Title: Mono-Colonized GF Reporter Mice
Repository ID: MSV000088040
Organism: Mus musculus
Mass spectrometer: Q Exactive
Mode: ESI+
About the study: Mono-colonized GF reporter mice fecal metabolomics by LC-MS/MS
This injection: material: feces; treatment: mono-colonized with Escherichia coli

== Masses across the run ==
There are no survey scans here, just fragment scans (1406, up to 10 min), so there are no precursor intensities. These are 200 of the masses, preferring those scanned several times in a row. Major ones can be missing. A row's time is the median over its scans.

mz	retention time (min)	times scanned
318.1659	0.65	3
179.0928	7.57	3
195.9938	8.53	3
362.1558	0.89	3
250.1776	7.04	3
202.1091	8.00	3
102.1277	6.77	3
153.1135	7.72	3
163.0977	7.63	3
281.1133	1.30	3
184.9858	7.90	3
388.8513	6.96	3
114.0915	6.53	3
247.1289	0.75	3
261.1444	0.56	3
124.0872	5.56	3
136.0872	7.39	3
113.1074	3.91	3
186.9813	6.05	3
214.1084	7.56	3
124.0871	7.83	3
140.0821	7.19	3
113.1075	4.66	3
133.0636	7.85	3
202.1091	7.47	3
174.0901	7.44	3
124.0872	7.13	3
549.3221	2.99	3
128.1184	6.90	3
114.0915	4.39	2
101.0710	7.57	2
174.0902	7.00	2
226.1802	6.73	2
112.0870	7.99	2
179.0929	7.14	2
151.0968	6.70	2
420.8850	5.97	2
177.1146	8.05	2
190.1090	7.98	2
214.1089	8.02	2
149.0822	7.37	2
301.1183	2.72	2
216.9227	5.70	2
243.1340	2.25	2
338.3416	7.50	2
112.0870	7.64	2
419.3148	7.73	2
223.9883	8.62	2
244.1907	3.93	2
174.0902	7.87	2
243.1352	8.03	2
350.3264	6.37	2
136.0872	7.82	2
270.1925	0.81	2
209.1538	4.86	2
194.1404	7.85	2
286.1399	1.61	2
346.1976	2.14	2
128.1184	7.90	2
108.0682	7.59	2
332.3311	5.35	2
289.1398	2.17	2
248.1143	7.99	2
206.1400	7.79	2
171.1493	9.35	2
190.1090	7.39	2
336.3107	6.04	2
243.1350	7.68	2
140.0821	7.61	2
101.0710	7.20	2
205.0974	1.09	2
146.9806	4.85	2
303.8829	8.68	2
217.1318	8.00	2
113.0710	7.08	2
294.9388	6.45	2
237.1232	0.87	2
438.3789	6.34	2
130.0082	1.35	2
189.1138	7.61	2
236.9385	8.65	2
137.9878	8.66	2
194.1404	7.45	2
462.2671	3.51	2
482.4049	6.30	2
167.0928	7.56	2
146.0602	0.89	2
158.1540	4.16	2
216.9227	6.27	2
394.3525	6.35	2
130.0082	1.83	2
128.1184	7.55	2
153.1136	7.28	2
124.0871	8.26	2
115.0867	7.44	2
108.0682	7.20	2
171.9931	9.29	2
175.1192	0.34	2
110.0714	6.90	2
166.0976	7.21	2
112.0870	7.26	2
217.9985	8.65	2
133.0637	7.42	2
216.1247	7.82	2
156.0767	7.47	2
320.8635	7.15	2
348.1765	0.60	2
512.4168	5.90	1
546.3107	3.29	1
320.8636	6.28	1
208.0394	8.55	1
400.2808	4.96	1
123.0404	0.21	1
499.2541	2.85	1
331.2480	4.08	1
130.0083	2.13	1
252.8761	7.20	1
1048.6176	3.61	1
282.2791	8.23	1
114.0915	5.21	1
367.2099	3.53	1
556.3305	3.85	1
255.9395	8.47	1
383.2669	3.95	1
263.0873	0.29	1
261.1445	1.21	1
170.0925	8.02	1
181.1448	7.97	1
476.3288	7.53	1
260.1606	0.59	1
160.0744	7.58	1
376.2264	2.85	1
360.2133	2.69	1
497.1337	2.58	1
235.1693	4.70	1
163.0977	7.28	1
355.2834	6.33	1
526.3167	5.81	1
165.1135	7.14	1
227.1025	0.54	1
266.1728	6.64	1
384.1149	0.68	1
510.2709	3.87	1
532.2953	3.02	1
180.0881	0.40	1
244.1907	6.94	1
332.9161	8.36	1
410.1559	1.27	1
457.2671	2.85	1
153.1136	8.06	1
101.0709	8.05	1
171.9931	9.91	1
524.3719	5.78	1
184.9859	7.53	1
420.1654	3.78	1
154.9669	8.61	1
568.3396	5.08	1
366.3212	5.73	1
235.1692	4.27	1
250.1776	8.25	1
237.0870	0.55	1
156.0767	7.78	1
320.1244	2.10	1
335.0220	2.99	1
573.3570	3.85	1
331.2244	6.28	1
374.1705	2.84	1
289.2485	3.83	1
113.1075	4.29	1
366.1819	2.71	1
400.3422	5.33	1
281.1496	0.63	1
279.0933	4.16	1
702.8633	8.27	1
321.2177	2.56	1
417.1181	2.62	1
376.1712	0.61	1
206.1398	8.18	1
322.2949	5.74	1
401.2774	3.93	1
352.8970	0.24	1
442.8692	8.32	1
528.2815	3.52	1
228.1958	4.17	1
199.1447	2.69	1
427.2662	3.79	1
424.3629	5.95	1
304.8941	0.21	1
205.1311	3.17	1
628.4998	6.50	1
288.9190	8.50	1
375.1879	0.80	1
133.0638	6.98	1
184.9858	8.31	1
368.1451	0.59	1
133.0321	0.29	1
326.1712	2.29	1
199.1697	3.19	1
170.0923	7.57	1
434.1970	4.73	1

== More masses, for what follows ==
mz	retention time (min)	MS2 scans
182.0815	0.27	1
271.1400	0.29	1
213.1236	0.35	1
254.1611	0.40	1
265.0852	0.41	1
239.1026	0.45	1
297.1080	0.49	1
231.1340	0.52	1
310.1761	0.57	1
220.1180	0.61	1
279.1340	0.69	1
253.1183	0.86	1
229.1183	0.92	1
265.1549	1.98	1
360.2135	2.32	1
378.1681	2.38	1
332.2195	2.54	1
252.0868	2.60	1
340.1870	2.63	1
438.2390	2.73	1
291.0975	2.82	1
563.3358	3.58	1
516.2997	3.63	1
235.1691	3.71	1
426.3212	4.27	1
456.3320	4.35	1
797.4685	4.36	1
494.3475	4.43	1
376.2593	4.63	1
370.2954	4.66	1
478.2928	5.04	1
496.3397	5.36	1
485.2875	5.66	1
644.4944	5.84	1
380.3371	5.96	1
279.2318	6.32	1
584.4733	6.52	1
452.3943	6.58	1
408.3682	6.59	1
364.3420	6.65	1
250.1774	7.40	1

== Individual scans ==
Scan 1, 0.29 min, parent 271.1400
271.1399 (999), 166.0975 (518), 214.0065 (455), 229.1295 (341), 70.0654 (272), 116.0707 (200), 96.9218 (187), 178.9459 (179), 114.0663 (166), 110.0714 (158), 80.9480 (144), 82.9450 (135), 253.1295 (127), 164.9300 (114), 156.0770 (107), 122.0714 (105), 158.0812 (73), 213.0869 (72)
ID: Tentatively CC(=O)NC(CCCNc1nc(O)c(C)[nH]1)C(=O)O (C11H18N4O4, [M+H]+). Likely class: Carboxylic acids and derivatives.
Peak formulas, by exact mass: m/z 271.1399 C11H19N4O4+ precursor; m/z 253.1295 C11H17N4O3+ (H2O lost); m/z 229.1295 C9H17N4O3+ (C2H2O lost); m/z 213.0869 C9H13N2O4+ (C2H6N2 lost); m/z 166.0975 C8H12N3O+ (C3H7NO3 lost); m/z 158.0812 C7H12NO3+ (C4H7N3O lost); m/z 156.0770 C6H10N3O2+ (C5H9NO2 lost); m/z 122.0714 C6H8N3+ (C5H11NO4 lost); m/z 116.0707 C5H10NO2+ (C6H9N3O2 lost); m/z 114.0663 C4H8N3O+ (C7H11NO3 lost); m/z 110.0714 C5H8N3+ (C6H11NO4 lost); m/z 70.0654 C4H8N+
Chance of each structure for C11H18N4O4 [M+H]+: CC(=O)NC(CCCNc1nc(O)c(C)[nH]1)C(=O)O: 57%; other: 43%

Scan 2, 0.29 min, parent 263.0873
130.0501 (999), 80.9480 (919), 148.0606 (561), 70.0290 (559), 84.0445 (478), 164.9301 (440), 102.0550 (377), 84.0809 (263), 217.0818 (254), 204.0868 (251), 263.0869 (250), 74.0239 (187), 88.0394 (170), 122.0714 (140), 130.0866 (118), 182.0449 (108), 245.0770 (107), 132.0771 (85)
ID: Tentatively beta-Asp-Glu, NC(CC(=O)NC(CCC(=O)O)C(=O)O)C(=O)O or a related isomer (C9H14N2O7, [M+H]+).
Peak formulas, by exact mass: m/z 263.0869 C9H15N2O7+ precursor; m/z 245.0770 C9H13N2O6+ (H2O lost); m/z 217.0818 C8H13N2O5+ (CH2O2 lost); m/z 204.0868 C8H14NO5+ (CHNO2 lost); m/z 182.0449 C8H8NO4+; m/z 148.0606 C5H10NO4+ (C4H5NO3 lost); m/z 130.0866 C6H12NO2+ (C3H3NO5 lost); m/z 130.0501 C5H8NO3+ (C4H7NO4 lost); m/z 102.0550 C4H8NO2+ (C5H7NO5 lost); m/z 88.0394 C3H6NO2+ (C6H9NO5 lost); m/z 84.0809 C5H10N+ (C4H5NO7 lost); m/z 84.0445 C4H6NO+ (C5H9NO6 lost); m/z 74.0239 C2H4NO2+ (C7H11NO5 lost); m/z 70.0290 C3H4NO+ (C6H11NO6 lost)
Chance of each structure for C9H14N2O7 [M+H]+: beta-Asp-Glu, NC(CC(=O)NC(CCC(=O)O)C(=O)O)C(=O)O: 20%; Asp-Glu, NC(CC(=O)O)C(=O)NC(CCC(=O)O)C(=O)O: 11%; Glutamylaspartate, NC(CCC(=O)NC(CC(=O)O)C(=O)O)C(=O)O: 4%; other: 65%

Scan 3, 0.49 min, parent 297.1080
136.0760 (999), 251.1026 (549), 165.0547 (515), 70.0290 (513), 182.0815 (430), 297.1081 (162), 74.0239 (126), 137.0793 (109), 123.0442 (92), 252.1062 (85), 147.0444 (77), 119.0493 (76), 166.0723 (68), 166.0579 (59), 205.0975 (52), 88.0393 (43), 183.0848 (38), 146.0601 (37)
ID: Tentatively NC(CC(=O)NC(Cc1ccc(O)cc1)C(=O)O)C(=O)O (C13H16N2O6, [M+H]+).
Peak formulas, by exact mass: m/z 297.1081 C13H17N2O6+ precursor; m/z 251.1026 C12H15N2O4+ (CH2O2 lost); m/z 205.0975 C11H13N2O2+ (C2H4O4 lost); m/z 182.0815 C9H12NO3+ (C4H5NO3 lost); m/z 165.0547 C9H9O3+ (C4H8N2O3 lost); m/z 147.0444 C9H7O2+ (C4H10N2O4 lost); m/z 136.0760 C8H10NO+ (C5H7NO5 lost); m/z 123.0442 C7H7O2+ (C6H10N2O4 lost); m/z 119.0493 C8H7O+ (C5H10N2O5 lost); m/z 88.0393 C3H6NO2+; m/z 74.0239 C2H4NO2+; m/z 70.0290 C3H4NO+
Chance of each structure for C13H16N2O6 [M+H]+: NC(CC(=O)NC(Cc1ccc(O)cc1)C(=O)O)C(=O)O: 62%; Aspartyltyrosine, NC(CC(=O)O)C(=O)NC(Cc1ccc(O)cc1)C(=O)O: 9%; other: 29%

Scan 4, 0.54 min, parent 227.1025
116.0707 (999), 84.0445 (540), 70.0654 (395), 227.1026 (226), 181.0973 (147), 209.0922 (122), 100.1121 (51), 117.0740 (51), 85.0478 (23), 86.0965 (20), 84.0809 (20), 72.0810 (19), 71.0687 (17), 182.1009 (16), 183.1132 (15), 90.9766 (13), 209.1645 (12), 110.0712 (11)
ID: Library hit: PyroGlu-Pro; C10H14N2O4; [M+H]+; O=C1CCC(C(=O)N2CCCC2C(=O)O)N1. Belongs to Organic acids and derivatives / Carboxylic acids and derivatives.
Peak formulas, by exact mass: m/z 227.1026 C10H15N2O4+ precursor; m/z 209.0922 C10H13N2O3+ (H2O lost); m/z 183.1132 C9H15N2O2+ (CO2 lost); m/z 181.0973 C9H13N2O2+ (CH2O2 lost); m/z 116.0707 C5H10NO2+ (C5H5NO2 lost); m/z 86.0965 C5H12N+ (C5H3NO4 lost); m/z 84.0809 C5H10N+ (C5H5NO4 lost); m/z 84.0445 C4H6NO+ (C6H9NO3 lost); m/z 72.0810 C4H10N+ (C6H5NO4 lost); m/z 70.0654 C4H8N+ pyrrolinium (proline/pyrrolidine immonium)

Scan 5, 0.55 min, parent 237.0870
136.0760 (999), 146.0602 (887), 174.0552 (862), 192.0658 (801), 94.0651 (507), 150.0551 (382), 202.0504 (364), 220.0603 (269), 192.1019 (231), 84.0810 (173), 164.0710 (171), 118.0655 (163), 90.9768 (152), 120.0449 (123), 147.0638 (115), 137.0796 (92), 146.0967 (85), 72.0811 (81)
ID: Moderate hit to Formylkynurenine, NC(CC(=O)c1ccccc1NC=O)C(=O)O; C11H12N2O4 as [M+H]+. The formula is firmer than the structure. Compound class: Organic oxygen compounds / Organooxygen compounds.
Peak formulas, by exact mass: m/z 220.0603 C11H10NO4+ (NH3 lost); m/z 202.0504 C11H8NO3+ (H2O + NH3 lost); m/z 192.0658 C10H10NO3+ (CH3NO lost); m/z 174.0552 C10H8NO2+ (CH5NO2 lost); m/z 164.0710 C9H10NO2+ (C2H3NO2 lost); m/z 150.0551 C8H8NO2+ (C3H5NO2 lost); m/z 146.0602 C9H8NO+ (C2H5NO3 lost); m/z 136.0760 C8H10NO+ (C3H3NO3 lost); m/z 120.0449 C7H6NO+ (C4H7NO3 lost); m/z 118.0655 C8H8N+ (C3H5NO4 lost); m/z 94.0651 C6H8N+ (C5H5NO4 lost); m/z 84.0810 C5H10N+ (C6H3NO4 lost)

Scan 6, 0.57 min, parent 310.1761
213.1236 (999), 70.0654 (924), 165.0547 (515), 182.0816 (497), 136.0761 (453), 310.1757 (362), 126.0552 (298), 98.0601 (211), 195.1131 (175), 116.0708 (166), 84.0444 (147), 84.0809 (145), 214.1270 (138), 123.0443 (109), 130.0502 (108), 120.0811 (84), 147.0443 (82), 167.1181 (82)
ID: [M+H]+ of C15H23N3O4; probably Pro-Pro-Pro, O=C(O)C1CCCN1C(=O)C1CCCN1C(=O)C1CCCN1 or a near isomer. Likely class: Polypeptides.
Peak formulas, by exact mass: m/z 310.1757 C15H24N3O4+ precursor; m/z 213.1236 C10H17N2O3+ (C5H7NO lost); m/z 195.1131 C10H15N2O2+ (C5H9NO2 lost); m/z 182.0816 C9H12NO3+ (C6H12N2O lost); m/z 167.1181 C9H15N2O+ (C6H9NO3 lost); m/z 165.0547 C9H9O3+ (C6H15N3O lost); m/z 147.0443 C9H7O2+ (C6H17N3O2 lost); m/z 136.0761 C8H10NO+ (C7H14N2O3 lost); m/z 130.0502 C5H8NO3+ (C10H16N2O lost); m/z 126.0552 C6H8NO2+ (C9H16N2O2 lost); m/z 123.0443 C7H7O2+ (C8H17N3O2 lost); m/z 120.0811 C8H10N+ (C7H14N2O4 lost); m/z 116.0708 C5H10NO2+ (C10H14N2O2 lost); m/z 98.0601 C5H8NO+; m/z 84.0809 C5H10N+; m/z 84.0444 C4H6NO+; m/z 70.0654 C4H8N+

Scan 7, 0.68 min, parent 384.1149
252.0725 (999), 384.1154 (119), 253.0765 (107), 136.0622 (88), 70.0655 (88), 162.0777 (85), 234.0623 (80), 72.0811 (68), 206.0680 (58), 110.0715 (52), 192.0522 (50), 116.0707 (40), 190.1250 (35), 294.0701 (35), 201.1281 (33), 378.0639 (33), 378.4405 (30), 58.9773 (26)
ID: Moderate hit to S-N6-succinyladenosine, O=C(O)CC(Nc1ncnc2c1ncn2C1OC(CO)C(O)C1O)C(=O)O; C14H17N5O8 as [M+H]+. The formula is firmer than the structure. (Purine nucleosides).
Peak formulas, by exact mass: m/z 384.1154 C14H18N5O8+ precursor; m/z 252.0725 C9H10N5O4+ (C5H8O4 lost); m/z 206.0680 C8H8N5O2+ (C6H10O6 lost); m/z 192.0522 C7H6N5O2+ (C7H12O6 lost); m/z 162.0777 C7H8N5+; m/z 136.0622 C5H6N5+

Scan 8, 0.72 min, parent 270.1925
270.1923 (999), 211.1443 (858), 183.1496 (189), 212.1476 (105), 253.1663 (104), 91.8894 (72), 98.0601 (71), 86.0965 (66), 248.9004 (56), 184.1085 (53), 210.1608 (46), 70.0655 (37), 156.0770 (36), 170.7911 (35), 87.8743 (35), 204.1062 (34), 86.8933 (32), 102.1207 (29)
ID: Tentatively cyclo(L-Leu-Arg), CC(C)CC1NC(=O)C(CCCNC(=N)N)NC1=O or a related isomer (C12H23N5O2, [M+H]+). Likely class: Carboxylic acids and derivatives.
Peak formulas, by exact mass: m/z 270.1923 C12H24N5O2+ precursor; m/z 253.1663 C12H21N4O2+ (NH3 lost); m/z 211.1443 C11H19N2O2+ (CH5N3 lost); m/z 210.1608 C11H20N3O+ (CH4N2O lost); m/z 184.1085 C8H14N3O2+ (C4H10N2 lost); m/z 183.1496 C10H19N2O+ (C2H5N3O lost); m/z 156.0770 C6H10N3O2+ (C6H14N2 lost); m/z 98.0601 C5H8NO+ (C7H16N4O lost); m/z 86.0965 C5H12N+ (C7H12N4O2 lost); m/z 70.0655 C4H8N+
Chance of each structure for C12H23N5O2 [M+H]+: cyclo(L-Leu-Arg), CC(C)CC1NC(=O)C(CCCNC(=N)N)NC1=O: 36%; CCC(C)C1NC(=O)C(CCCNC(=N)N)NC1=O (in silico): 8%; other: 56%

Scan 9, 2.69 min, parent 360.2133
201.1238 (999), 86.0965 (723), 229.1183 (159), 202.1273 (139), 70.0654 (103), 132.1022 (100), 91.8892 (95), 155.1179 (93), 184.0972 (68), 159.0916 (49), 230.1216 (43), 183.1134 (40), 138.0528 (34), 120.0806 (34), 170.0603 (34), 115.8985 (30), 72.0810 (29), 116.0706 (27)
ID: Tentatively Asp-Ile-Ile, CCC(C)C(NC(=O)C(NC(=O)C(N)CC(=O)O)C(C)CC)C(=O)O or a related isomer (C16H29N3O6, [M+H]+).
Peak formulas, by exact mass: m/z 229.1183 C10H17N2O4+ (C6H13NO2 lost); m/z 201.1238 C9H17N2O3+ (C7H13NO3 lost); m/z 184.0972 C9H14NO3+ (C7H16N2O3 lost); m/z 183.1134 C9H15N2O2+ (C7H15NO4 lost); m/z 159.0916 C10H11N2+; m/z 155.1179 C8H15N2O+; m/z 132.1022 C6H14NO2+; m/z 86.0965 C5H12N+; m/z 70.0654 C4H8N+

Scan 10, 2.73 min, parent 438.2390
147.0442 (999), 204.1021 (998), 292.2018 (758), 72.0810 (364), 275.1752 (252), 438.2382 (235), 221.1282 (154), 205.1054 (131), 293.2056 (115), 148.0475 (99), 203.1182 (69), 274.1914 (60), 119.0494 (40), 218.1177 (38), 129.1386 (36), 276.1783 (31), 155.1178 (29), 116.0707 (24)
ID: [M+H]+ of C25H31N3O4. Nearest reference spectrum Dicoumaroyl Spermidine, c1cc(C=CC(=O)NCCCCNCCCNC(=O)C=Cc2ccc(O)cc2)ccc1O; the fit is partial, so an isomer is as likely. (Benzene and substituted derivatives).
Peak formulas, by exact mass: m/z 438.2382 C25H32N3O4+ precursor; m/z 292.2018 C16H26N3O2+ (C9H6O2 lost); m/z 275.1752 C16H23N2O2+ (C9H9NO2 lost); m/z 274.1914 C16H24N3O+ (C9H8O3 lost); m/z 221.1282 C12H17N2O2+; m/z 204.1021 C12H14NO2+; m/z 203.1182 C12H15N2O+; m/z 147.0442 C9H7O2+; m/z 129.1386 C7H17N2+; m/z 119.0494 C8H7O+; m/z 72.0810 C4H10N+

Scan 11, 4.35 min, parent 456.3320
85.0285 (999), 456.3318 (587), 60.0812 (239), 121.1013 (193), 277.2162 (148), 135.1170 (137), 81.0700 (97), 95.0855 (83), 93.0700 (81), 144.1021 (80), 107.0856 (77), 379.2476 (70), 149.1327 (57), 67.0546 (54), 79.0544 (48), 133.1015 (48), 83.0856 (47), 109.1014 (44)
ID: Fragments are those of a acylcarnitine. Mass fits CAR 18:2;O2, C25H45NO6, as [M+H]+.
Peak formulas, by exact mass: m/z 456.3318 C25H46NO6+ precursor; m/z 379.2476 C22H35O5+; m/z 277.2162 C18H29O2+ (C7H17NO4 lost); m/z 149.1327 C11H17+; m/z 144.1021 C7H14NO2+; m/z 135.1170 C10H15+; m/z 133.1015 C10H13+; m/z 121.1013 C9H13+; m/z 109.1014 C8H13+; m/z 107.0856 C8H11+; m/z 95.0855 C7H11+; m/z 93.0700 C7H9+; m/z 85.0285 C4H5O2+; m/z 83.0856 C6H11+; m/z 81.0700 C6H9+; m/z 79.0544 C6H7+; m/z 67.0546 C5H7+; m/z 60.0812 C3H10N+

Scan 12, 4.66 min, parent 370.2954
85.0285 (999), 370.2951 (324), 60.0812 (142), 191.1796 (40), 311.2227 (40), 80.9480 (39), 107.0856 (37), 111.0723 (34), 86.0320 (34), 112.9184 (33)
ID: Fragments are those of a acylcarnitine. Mass fits CAR 14:1, C21H39NO4, as [M+H]+.
Peak formulas, by exact mass: m/z 370.2951 C21H40NO4+ precursor; m/z 311.2227 C18H31O4+ (C3H9N lost); m/z 191.1796 C14H23+ (C7H17NO4 lost); m/z 85.0285 C4H5O2+; m/z 60.0812 C3H10N+

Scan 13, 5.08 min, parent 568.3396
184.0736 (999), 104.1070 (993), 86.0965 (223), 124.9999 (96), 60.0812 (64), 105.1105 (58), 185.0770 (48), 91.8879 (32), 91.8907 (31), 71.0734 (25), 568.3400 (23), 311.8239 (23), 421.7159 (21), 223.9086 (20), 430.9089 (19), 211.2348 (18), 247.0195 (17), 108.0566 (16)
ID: Lipid: LPC 22:6 (C30H50NO7P, [M+H]+).
Peak formulas, by exact mass: m/z 568.3400 C30H51NO7P+ precursor; m/z 184.0736 C5H15NO4P+; m/z 124.9999 C2H6O4P+; m/z 104.1070 C5H14NO+; m/z 86.0965 C5H12N+; m/z 60.0812 C3H10N+

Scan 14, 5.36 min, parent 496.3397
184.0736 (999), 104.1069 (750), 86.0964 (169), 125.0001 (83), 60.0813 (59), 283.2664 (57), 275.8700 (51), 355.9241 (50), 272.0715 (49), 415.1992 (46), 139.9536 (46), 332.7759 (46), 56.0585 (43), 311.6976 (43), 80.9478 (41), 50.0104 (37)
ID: Fragments are those of a lysophosphatidylcholine. Mass fits LPC 16:0, C24H50NO7P, as [M+H]+. The spectrum gives chain length, not branching or attachment site.
Peak formulas, by exact mass: m/z 184.0736 C5H15NO4P+; m/z 125.0001 C2H6O4P+; m/z 104.1069 C5H14NO+; m/z 86.0964 C5H12N+; m/z 60.0813 C3H10N+

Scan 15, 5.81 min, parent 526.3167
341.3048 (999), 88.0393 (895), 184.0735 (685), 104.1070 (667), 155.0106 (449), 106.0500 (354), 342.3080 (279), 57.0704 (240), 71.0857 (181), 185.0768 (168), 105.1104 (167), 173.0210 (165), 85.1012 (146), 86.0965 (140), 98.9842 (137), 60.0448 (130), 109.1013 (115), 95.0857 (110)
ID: Tentatively the lipid LPS 18:0 (C24H48NO9P, [M+H]+). A better scan would help confirm this.
Peak formulas, by exact mass: m/z 341.3048 C21H41O3+ (C3H8NO6P lost); m/z 184.0735 C5H15NO4P+; m/z 173.0210 C3H10O6P+; m/z 155.0106 C3H8O5P+; m/z 109.1013 C8H13+; m/z 106.0500 C3H8NO3+; m/z 104.1070 C5H14NO+; m/z 98.9842 H4O4P+; m/z 95.0857 C7H11+; m/z 88.0393 C3H6NO2+; m/z 86.0965 C5H12N+; m/z 85.1012 C6H13+; m/z 71.0857 C5H11+; m/z 60.0448 C2H6NO+; m/z 57.0704 C4H9+

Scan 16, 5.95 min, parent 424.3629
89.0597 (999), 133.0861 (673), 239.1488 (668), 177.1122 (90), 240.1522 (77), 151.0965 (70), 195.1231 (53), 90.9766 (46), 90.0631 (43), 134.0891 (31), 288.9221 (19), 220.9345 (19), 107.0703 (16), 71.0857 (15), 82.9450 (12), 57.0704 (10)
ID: [M+NH4]+ of C22H46O6; probably Laureth-5, CCCCCCCCCCCCOCCOCCOCCOCCOCCO or a near isomer. Likely class: Organooxygen compounds.
Peak formulas, by exact mass: m/z 239.1488 C10H23O6+ (C12H27N lost); m/z 195.1231 C8H19O5+; m/z 151.0965 C6H15O4+
Chance of each structure for C22H46O6 [M+NH4]+: Laureth-5, CCCCCCCCCCCCOCCOCCOCCOCCOCCO: 49%; CCCCCCCCCCC(C)OCCOCCOCCOCCOCCO: 17%; CCCCCCCCCC(CC)OCCOCCOCCOCCOCCO: 9%; CCCCCCCC(CCCC)OCCOCCOCCOCCOCCO: 4%; other: 21%

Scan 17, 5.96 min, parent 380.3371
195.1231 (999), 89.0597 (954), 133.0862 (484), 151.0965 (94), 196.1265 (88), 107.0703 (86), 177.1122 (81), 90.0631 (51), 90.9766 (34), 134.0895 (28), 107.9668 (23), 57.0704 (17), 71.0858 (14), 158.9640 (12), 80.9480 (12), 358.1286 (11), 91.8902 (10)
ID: Tentatively 3,6,9,12-Tetraoxatetracosan-1-ol, CCCCCCCCCCCCOCCOCCOCCOCCO or a related isomer (C20H42O5, [M+NH4]+). Likely class: Organooxygen compounds.
Peak formulas, by exact mass: m/z 195.1231 C8H19O5+ (C12H27N lost); m/z 151.0965 C6H15O4+; m/z 107.0703 C4H11O3+

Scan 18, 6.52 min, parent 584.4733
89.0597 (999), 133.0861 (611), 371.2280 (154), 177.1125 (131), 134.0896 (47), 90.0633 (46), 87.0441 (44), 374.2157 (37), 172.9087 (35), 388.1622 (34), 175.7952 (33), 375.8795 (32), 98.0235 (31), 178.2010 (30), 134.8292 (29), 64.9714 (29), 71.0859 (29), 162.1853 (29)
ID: Tentatively CCCCCCCCCCCCCCOCCOCCOCCOCCOCCOCCOCCOCCO or a related isomer (C30H62O9, [M+NH4]+). Likely class: Organooxygen compounds.
Peak formulas, by exact mass: m/z 371.2280 C16H35O9+; m/z 177.1125 C8H17O4+; m/z 133.0861 C6H13O3+; m/z 89.0597 C4H9O2+; m/z 87.0441 C4H7O2+

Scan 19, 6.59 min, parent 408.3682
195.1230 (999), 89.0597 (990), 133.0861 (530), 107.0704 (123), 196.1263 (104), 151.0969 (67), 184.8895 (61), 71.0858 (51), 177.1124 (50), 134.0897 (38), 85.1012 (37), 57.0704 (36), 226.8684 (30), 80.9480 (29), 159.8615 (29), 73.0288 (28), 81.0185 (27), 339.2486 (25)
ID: Tentatively 2-[2-[2-(2-tetradecoxyethoxy)ethoxy]ethoxy]ethanol, CCCCCCCCCCCCCCOCCOCCOCCOCCO or a related isomer (C22H46O5, [M+NH4]+). Likely class: Organooxygen compounds.
Peak formulas, by exact mass: m/z 195.1230 C8H19O5+; m/z 151.0969 C6H15O4+; m/z 107.0704 C4H11O3+; m/z 71.0858 C5H11+

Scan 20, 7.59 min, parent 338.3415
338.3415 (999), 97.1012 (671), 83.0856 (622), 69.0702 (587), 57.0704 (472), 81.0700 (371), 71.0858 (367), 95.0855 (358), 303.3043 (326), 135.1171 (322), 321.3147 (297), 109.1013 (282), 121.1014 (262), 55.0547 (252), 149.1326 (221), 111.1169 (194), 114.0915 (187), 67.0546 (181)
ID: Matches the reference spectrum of FA 22:1 amide: C22H43NO, ion [M+H]+. Class: fatty acid amide.
Peak formulas, by exact mass: m/z 338.3415 C22H44NO+ precursor; m/z 321.3147 C22H41O+ (NH3 lost); m/z 303.3043 C22H39+ (H2O + NH3 lost); m/z 149.1326 C11H17+; m/z 135.1171 C10H15+; m/z 121.1014 C9H13+; m/z 114.0915 C6H12NO+; m/z 111.1169 C8H15+; m/z 109.1013 C8H13+; m/z 97.1012 C7H13+; m/z 95.0855 C7H11+; m/z 83.0856 C6H11+; m/z 81.0700 C6H9+; m/z 71.0858 C5H11+; m/z 69.0702 C5H9+; m/z 67.0546 C5H7+; m/z 57.0704 C4H9+; m/z 55.0547 C4H7+

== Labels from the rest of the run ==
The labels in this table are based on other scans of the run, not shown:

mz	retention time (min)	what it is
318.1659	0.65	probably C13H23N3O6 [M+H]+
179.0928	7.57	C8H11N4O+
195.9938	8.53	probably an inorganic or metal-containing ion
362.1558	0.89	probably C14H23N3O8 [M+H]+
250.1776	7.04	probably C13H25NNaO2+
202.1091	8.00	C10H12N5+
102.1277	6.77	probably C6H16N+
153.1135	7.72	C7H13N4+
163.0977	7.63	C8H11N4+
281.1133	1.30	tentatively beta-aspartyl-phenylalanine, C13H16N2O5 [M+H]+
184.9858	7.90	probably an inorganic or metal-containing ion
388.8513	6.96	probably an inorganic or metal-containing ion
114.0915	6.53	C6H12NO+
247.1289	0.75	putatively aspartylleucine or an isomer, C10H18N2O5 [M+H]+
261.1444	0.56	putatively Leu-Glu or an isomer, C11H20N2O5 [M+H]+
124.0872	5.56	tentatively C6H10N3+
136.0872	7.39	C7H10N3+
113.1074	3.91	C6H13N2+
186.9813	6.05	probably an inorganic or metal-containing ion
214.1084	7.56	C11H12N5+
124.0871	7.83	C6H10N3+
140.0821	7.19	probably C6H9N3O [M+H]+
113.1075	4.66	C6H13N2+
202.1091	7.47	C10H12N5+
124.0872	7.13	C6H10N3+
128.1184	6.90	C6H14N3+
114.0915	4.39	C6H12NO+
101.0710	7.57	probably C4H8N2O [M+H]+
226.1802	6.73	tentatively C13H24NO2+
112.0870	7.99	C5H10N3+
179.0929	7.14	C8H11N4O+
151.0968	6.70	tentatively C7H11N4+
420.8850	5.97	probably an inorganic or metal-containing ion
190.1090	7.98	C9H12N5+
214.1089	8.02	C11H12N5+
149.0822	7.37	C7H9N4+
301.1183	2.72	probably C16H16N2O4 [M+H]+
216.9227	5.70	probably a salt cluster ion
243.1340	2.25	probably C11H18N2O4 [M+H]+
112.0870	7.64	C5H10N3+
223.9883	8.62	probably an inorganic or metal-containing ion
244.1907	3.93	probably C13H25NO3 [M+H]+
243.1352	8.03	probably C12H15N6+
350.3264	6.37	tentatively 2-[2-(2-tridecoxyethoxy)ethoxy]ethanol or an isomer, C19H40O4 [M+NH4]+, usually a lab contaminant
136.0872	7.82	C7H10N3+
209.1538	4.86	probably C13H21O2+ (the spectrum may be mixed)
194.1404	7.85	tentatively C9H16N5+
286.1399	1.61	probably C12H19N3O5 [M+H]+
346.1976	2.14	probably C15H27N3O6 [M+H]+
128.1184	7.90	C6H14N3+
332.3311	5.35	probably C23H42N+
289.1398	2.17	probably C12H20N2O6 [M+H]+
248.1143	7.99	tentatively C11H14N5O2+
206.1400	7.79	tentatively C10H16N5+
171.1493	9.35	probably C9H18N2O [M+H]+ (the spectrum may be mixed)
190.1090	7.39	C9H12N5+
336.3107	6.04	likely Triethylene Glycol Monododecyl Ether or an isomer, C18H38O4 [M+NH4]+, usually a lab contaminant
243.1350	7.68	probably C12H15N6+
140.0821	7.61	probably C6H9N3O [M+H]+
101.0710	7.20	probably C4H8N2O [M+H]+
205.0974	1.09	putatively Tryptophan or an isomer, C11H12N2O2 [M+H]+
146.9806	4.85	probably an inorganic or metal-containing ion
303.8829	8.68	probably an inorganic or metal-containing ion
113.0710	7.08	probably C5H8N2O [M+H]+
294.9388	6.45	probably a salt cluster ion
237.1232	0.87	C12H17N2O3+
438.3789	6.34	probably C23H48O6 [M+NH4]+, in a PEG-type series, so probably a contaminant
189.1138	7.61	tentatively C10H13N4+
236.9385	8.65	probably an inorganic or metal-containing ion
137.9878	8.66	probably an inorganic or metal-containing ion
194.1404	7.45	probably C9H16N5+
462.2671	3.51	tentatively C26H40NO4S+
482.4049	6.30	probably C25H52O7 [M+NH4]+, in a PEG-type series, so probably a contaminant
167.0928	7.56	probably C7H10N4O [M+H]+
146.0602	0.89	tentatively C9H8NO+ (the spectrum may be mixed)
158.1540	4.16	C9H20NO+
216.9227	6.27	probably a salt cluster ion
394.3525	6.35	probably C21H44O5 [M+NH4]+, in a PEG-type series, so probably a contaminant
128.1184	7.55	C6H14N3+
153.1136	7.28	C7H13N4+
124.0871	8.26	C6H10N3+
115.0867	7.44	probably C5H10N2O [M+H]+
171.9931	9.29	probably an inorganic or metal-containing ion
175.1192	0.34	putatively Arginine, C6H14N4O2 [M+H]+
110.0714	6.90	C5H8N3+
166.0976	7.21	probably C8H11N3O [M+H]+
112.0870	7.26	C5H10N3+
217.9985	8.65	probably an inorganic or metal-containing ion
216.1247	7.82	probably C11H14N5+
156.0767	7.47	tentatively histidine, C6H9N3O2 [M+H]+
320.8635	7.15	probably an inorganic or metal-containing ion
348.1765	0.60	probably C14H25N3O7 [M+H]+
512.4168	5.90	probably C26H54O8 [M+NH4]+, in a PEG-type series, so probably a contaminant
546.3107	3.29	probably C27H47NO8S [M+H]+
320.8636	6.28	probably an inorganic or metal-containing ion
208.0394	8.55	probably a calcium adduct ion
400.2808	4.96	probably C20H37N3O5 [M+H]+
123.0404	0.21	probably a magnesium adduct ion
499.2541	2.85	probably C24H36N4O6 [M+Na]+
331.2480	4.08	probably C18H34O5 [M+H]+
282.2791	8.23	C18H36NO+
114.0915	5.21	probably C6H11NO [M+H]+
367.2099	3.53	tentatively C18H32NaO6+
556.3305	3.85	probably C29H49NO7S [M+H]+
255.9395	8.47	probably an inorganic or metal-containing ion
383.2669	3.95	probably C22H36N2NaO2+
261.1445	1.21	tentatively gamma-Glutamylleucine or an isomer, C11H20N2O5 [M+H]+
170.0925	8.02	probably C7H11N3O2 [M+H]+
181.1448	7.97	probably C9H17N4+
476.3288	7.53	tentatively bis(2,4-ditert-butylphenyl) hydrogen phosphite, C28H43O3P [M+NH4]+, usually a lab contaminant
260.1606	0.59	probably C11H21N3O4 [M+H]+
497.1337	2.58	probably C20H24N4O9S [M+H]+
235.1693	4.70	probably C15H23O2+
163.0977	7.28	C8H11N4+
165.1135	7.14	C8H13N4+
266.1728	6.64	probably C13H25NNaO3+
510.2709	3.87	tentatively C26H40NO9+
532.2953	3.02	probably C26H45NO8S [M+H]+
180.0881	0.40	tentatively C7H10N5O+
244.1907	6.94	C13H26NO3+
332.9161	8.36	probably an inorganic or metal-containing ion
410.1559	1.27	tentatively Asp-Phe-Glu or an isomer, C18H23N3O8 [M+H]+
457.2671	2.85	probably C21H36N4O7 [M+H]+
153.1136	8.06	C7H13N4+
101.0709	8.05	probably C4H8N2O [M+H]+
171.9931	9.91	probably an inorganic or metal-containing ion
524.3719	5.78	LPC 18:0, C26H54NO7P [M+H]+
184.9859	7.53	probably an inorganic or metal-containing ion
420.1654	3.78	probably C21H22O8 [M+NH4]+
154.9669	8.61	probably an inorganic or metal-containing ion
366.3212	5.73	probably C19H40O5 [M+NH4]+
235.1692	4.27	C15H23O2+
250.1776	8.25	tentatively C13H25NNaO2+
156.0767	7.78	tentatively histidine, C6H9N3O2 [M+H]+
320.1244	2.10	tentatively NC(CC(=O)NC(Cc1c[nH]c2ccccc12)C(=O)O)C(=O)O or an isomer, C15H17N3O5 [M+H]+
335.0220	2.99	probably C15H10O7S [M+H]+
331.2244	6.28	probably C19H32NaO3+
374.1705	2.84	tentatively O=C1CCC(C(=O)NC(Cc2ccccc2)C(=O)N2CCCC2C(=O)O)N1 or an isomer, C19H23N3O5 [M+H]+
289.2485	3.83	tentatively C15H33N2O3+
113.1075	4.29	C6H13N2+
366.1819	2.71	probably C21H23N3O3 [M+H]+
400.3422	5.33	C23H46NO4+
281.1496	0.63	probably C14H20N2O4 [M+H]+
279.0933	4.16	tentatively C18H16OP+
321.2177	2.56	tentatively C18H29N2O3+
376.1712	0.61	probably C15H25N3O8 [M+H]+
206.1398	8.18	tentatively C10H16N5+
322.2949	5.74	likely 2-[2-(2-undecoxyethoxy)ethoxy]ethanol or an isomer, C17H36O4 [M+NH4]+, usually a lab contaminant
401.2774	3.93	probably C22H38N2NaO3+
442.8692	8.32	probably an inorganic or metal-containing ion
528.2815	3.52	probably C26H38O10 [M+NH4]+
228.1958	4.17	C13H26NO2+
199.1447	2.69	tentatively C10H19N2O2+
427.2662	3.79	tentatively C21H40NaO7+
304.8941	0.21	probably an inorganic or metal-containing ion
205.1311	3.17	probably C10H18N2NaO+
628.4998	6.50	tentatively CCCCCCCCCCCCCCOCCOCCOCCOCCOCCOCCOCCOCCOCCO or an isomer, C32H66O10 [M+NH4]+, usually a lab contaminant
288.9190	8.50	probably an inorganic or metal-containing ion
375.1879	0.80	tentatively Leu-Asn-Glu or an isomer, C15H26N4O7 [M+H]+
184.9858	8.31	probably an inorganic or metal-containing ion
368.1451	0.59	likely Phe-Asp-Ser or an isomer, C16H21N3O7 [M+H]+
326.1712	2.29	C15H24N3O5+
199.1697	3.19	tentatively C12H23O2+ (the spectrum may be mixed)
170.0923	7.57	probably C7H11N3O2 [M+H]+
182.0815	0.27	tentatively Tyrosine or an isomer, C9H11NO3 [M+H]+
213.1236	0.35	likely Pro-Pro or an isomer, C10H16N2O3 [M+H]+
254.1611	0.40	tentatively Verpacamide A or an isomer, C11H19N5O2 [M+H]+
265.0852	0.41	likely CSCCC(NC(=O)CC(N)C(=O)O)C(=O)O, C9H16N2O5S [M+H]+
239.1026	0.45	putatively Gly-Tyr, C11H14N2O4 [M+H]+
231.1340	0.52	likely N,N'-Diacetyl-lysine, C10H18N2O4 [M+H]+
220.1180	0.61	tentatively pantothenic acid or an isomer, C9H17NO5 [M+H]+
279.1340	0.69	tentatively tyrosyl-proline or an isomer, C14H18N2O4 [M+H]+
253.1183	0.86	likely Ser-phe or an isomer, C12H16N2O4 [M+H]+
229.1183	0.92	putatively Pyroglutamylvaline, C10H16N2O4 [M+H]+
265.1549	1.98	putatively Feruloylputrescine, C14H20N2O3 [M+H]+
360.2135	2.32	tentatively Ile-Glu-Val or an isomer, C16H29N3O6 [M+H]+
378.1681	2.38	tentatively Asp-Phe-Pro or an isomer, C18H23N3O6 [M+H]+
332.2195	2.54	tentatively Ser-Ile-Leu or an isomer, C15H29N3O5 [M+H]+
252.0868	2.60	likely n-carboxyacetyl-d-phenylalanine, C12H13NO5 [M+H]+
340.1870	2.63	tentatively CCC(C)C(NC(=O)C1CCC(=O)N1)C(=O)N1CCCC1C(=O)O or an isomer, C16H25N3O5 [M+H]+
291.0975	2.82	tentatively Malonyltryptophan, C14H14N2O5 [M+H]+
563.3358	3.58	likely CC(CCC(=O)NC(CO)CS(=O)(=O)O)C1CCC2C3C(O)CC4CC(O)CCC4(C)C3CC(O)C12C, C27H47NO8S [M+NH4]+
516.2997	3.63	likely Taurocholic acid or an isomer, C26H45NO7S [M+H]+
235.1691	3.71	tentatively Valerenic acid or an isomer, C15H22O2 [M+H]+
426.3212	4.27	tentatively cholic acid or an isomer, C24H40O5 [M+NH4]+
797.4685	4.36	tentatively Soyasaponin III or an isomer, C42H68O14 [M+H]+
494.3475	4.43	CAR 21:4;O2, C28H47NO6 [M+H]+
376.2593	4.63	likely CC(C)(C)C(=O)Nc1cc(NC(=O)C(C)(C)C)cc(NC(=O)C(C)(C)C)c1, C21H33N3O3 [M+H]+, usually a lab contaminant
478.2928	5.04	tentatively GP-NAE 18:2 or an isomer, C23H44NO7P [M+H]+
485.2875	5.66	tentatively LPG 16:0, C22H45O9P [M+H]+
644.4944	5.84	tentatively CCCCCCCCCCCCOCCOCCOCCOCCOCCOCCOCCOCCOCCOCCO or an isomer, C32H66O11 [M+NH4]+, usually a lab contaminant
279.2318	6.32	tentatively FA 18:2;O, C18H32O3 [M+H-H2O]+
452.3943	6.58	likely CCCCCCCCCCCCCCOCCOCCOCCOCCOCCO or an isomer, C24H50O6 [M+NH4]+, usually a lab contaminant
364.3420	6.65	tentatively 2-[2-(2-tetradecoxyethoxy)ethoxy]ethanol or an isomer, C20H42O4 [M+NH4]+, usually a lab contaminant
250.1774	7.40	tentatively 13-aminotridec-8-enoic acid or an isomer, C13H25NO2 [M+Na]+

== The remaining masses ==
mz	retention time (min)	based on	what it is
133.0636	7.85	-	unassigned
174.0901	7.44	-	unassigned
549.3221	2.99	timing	probably [M+NH4]+ of the molecule that gives 532.2953 (C26H45NO8S)
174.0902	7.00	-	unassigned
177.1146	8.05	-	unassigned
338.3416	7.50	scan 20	putatively FA 22:1 amide, C22H43NO [M+H]+, usually a lab contaminant
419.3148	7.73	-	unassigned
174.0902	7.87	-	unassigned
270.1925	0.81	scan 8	tentatively cyclo(L-Leu-Arg) or an isomer, C12H23N5O2 [M+H]+
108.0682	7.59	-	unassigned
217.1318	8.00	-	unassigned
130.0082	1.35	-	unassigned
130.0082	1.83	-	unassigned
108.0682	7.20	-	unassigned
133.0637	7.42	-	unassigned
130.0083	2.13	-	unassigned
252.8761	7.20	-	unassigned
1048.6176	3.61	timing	probably [2M+NH4]+ of the molecule that gives 516.2997 (likely Taurocholic acid or an isomer)
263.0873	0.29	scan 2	tentatively beta-Asp-Glu or an isomer, C9H14N2O7 [M+H]+
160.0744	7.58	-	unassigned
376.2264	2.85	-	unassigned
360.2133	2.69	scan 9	tentatively Asp-Ile-Ile or an isomer, C16H29N3O6 [M+H]+
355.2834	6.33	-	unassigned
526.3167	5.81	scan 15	tentatively LPS 18:0, C24H48NO9P [M+H]+
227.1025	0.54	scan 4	putatively PyroGlu-Pro, C10H14N2O4 [M+H]+
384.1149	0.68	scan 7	tentatively S-N6-succinyladenosine or an isomer, C14H17N5O8 [M+H]+
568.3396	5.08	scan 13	LPC 22:6, C30H50NO7P [M+H]+
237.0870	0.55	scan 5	tentatively Formylkynurenine or an isomer, C11H12N2O4 [M+H]+
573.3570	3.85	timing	probably [M+NH4]+ of the molecule that gives 556.3305 (C29H49NO7S)
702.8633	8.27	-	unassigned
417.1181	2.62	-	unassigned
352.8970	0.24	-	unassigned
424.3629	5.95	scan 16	likely Laureth-5 or an isomer, C22H46O6 [M+NH4]+, usually a lab contaminant
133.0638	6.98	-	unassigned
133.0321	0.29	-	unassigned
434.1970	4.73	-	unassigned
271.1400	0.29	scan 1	tentatively CC(=O)NC(CCCNc1nc(O)c(C)[nH]1)C(=O)O, C11H18N4O4 [M+H]+
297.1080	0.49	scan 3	tentatively NC(CC(=O)NC(Cc1ccc(O)cc1)C(=O)O)C(=O)O, C13H16N2O6 [M+H]+
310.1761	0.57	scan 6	likely Pro-Pro-Pro or an isomer, C15H23N3O4 [M+H]+
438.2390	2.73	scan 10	tentatively Dicoumaroyl Spermidine or an isomer, C25H31N3O4 [M+H]+
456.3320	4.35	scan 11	CAR 18:2;O2, C25H45NO6 [M+H]+
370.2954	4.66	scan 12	CAR 14:1, C21H39NO4 [M+H]+
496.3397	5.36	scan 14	LPC 16:0, C24H50NO7P [M+H]+
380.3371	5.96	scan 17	tentatively 3,6,9,12-Tetraoxatetracosan-1-ol or an isomer, C20H42O5 [M+NH4]+, usually a lab contaminant
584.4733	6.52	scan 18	tentatively CCCCCCCCCCCCCCOCCOCCOCCOCCOCCOCCOCCOCCO or an isomer, C30H62O9 [M+NH4]+, usually a lab contaminant
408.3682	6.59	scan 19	tentatively 2-[2-[2-(2-tetradecoxyethoxy)ethoxy]ethoxy]ethanol or an isomer, C22H46O5 [M+NH4]+, usually a lab contaminant

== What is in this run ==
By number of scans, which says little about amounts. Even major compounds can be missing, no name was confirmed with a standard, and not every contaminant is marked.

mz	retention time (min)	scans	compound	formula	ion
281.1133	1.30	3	tentatively beta-aspartyl-phenylalanine	C13H16N2O5	[M+H]+
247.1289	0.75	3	putatively aspartylleucine or an isomer	C10H18N2O5	[M+H]+
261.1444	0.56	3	putatively Leu-Glu or an isomer	C11H20N2O5	[M+H]+
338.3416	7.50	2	putatively FA 22:1 amide, usually a lab contaminant	C22H43NO	[M+H]+
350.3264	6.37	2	tentatively 2-[2-(2-tridecoxyethoxy)ethoxy]ethanol or an isomer, usually a lab contaminant	C19H40O4	[M+NH4]+
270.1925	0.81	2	tentatively cyclo(L-Leu-Arg) or an isomer	C12H23N5O2	[M+H]+
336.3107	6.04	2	likely Triethylene Glycol Monododecyl Ether or an isomer, usually a lab contaminant	C18H38O4	[M+NH4]+
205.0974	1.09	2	putatively Tryptophan or an isomer	C11H12N2O2	[M+H]+
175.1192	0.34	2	putatively Arginine	C6H14N4O2	[M+H]+
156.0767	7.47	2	tentatively histidine	C6H9N3O2	[M+H]+
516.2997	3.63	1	likely Taurocholic acid or an isomer	C26H45NO7S	[M+H]+
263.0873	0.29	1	tentatively beta-Asp-Glu or an isomer	C9H14N2O7	[M+H]+
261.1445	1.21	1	tentatively gamma-Glutamylleucine or an isomer	C11H20N2O5	[M+H]+
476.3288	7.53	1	tentatively bis(2,4-ditert-butylphenyl) hydrogen phosphite, usually a lab contaminant	C28H43O3P	[M+NH4]+
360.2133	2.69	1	tentatively Asp-Ile-Ile or an isomer	C16H29N3O6	[M+H]+
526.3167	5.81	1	tentatively LPS 18:0	C24H48NO9P	[M+H]+
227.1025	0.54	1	putatively PyroGlu-Pro	C10H14N2O4	[M+H]+
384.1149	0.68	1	tentatively S-N6-succinyladenosine or an isomer	C14H17N5O8	[M+H]+
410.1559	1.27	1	tentatively Asp-Phe-Glu or an isomer	C18H23N3O8	[M+H]+
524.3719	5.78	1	LPC 18:0	C26H54NO7P	[M+H]+
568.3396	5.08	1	LPC 22:6	C30H50NO7P	[M+H]+
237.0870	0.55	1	tentatively Formylkynurenine or an isomer	C11H12N2O4	[M+H]+
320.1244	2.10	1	tentatively NC(CC(=O)NC(Cc1c[nH]c2ccccc12)C(=O)O)C(=O)O or an isomer	C15H17N3O5	[M+H]+
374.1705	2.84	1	tentatively O=C1CCC(C(=O)NC(Cc2ccccc2)C(=O)N2CCCC2C(=O)O)N1 or an isomer	C19H23N3O5	[M+H]+
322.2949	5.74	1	likely 2-[2-(2-undecoxyethoxy)ethoxy]ethanol or an isomer, usually a lab contaminant	C17H36O4	[M+NH4]+
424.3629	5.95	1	likely Laureth-5 or an isomer, usually a lab contaminant	C22H46O6	[M+NH4]+
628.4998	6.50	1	tentatively CCCCCCCCCCCCCCOCCOCCOCCOCCOCCOCCOCCOCCOCCO or an isomer, usually a lab contaminant	C32H66O10	[M+NH4]+
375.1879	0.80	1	tentatively Leu-Asn-Glu or an isomer	C15H26N4O7	[M+H]+
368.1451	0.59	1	likely Phe-Asp-Ser or an isomer	C16H21N3O7	[M+H]+
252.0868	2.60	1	likely n-carboxyacetyl-d-phenylalanine	C12H13NO5	[M+H]+
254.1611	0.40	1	tentatively Verpacamide A or an isomer	C11H19N5O2	[M+H]+
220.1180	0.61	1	tentatively pantothenic acid or an isomer	C9H17NO5	[M+H]+
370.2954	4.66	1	CAR 14:1	C21H39NO4	[M+H]+
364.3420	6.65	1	tentatively 2-[2-(2-tetradecoxyethoxy)ethoxy]ethanol or an isomer, usually a lab contaminant	C20H42O4	[M+NH4]+
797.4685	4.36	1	tentatively Soyasaponin III or an isomer	C42H68O14	[M+H]+
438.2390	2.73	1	tentatively Dicoumaroyl Spermidine or an isomer	C25H31N3O4	[M+H]+
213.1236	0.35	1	likely Pro-Pro or an isomer	C10H16N2O3	[M+H]+
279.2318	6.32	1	tentatively FA 18:2;O	C18H32O3	[M+H-H2O]+
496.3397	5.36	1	LPC 16:0	C24H50NO7P	[M+H]+
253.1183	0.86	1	likely Ser-phe or an isomer	C12H16N2O4	[M+H]+
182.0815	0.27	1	tentatively Tyrosine or an isomer	C9H11NO3	[M+H]+
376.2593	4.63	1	likely CC(C)(C)C(=O)Nc1cc(NC(=O)C(C)(C)C)cc(NC(=O)C(C)(C)C)c1, usually a lab contaminant	C21H33N3O3	[M+H]+
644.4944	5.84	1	tentatively CCCCCCCCCCCCOCCOCCOCCOCCOCCOCCOCCOCCOCCOCCO or an isomer, usually a lab contaminant	C32H66O11	[M+NH4]+
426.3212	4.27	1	tentatively cholic acid or an isomer	C24H40O5	[M+NH4]+
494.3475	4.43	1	CAR 21:4;O2	C28H47NO6	[M+H]+
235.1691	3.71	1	tentatively Valerenic acid or an isomer	C15H22O2	[M+H]+
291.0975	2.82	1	tentatively Malonyltryptophan	C14H14N2O5	[M+H]+
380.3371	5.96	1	tentatively 3,6,9,12-Tetraoxatetracosan-1-ol or an isomer, usually a lab contaminant	C20H42O5	[M+NH4]+
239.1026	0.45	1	putatively Gly-Tyr	C11H14N2O4	[M+H]+
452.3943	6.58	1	likely CCCCCCCCCCCCCCOCCOCCOCCOCCOCCO or an isomer, usually a lab contaminant	C24H50O6	[M+NH4]+
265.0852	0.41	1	likely CSCCC(NC(=O)CC(N)C(=O)O)C(=O)O	C9H16N2O5S	[M+H]+
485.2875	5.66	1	tentatively LPG 16:0	C22H45O9P	[M+H]+
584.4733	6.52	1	tentatively CCCCCCCCCCCCCCOCCOCCOCCOCCOCCOCCOCCOCCO or an isomer, usually a lab contaminant	C30H62O9	[M+NH4]+
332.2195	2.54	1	tentatively Ser-Ile-Leu or an isomer	C15H29N3O5	[M+H]+
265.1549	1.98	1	putatively Feruloylputrescine	C14H20N2O3	[M+H]+
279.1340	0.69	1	tentatively tyrosyl-proline or an isomer	C14H18N2O4	[M+H]+
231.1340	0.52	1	likely N,N'-Diacetyl-lysine	C10H18N2O4	[M+H]+
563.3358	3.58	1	likely CC(CCC(=O)NC(CO)CS(=O)(=O)O)C1CCC2C3C(O)CC4CC(O)CCC4(C)C3CC(O)C12C	C27H47NO8S	[M+NH4]+
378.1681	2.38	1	tentatively Asp-Phe-Pro or an isomer	C18H23N3O6	[M+H]+
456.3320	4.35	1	CAR 18:2;O2	C25H45NO6	[M+H]+
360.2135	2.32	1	tentatively Ile-Glu-Val or an isomer	C16H29N3O6	[M+H]+
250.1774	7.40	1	tentatively 13-aminotridec-8-enoic acid or an isomer	C13H25NO2	[M+Na]+
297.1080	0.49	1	tentatively NC(CC(=O)NC(Cc1ccc(O)cc1)C(=O)O)C(=O)O	C13H16N2O6	[M+H]+
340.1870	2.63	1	tentatively CCC(C)C(NC(=O)C1CCC(=O)N1)C(=O)N1CCCC1C(=O)O or an isomer	C16H25N3O5	[M+H]+
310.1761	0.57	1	likely Pro-Pro-Pro or an isomer	C15H23N3O4	[M+H]+
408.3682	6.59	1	tentatively 2-[2-[2-(2-tetradecoxyethoxy)ethoxy]ethoxy]ethanol or an isomer, usually a lab contaminant	C22H46O5	[M+NH4]+
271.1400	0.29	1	tentatively CC(=O)NC(CCCNc1nc(O)c(C)[nH]1)C(=O)O	C11H18N4O4	[M+H]+
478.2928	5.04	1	tentatively GP-NAE 18:2 or an isomer	C23H44NO7P	[M+H]+
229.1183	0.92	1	putatively Pyroglutamylvaline	C10H16N2O4	[M+H]+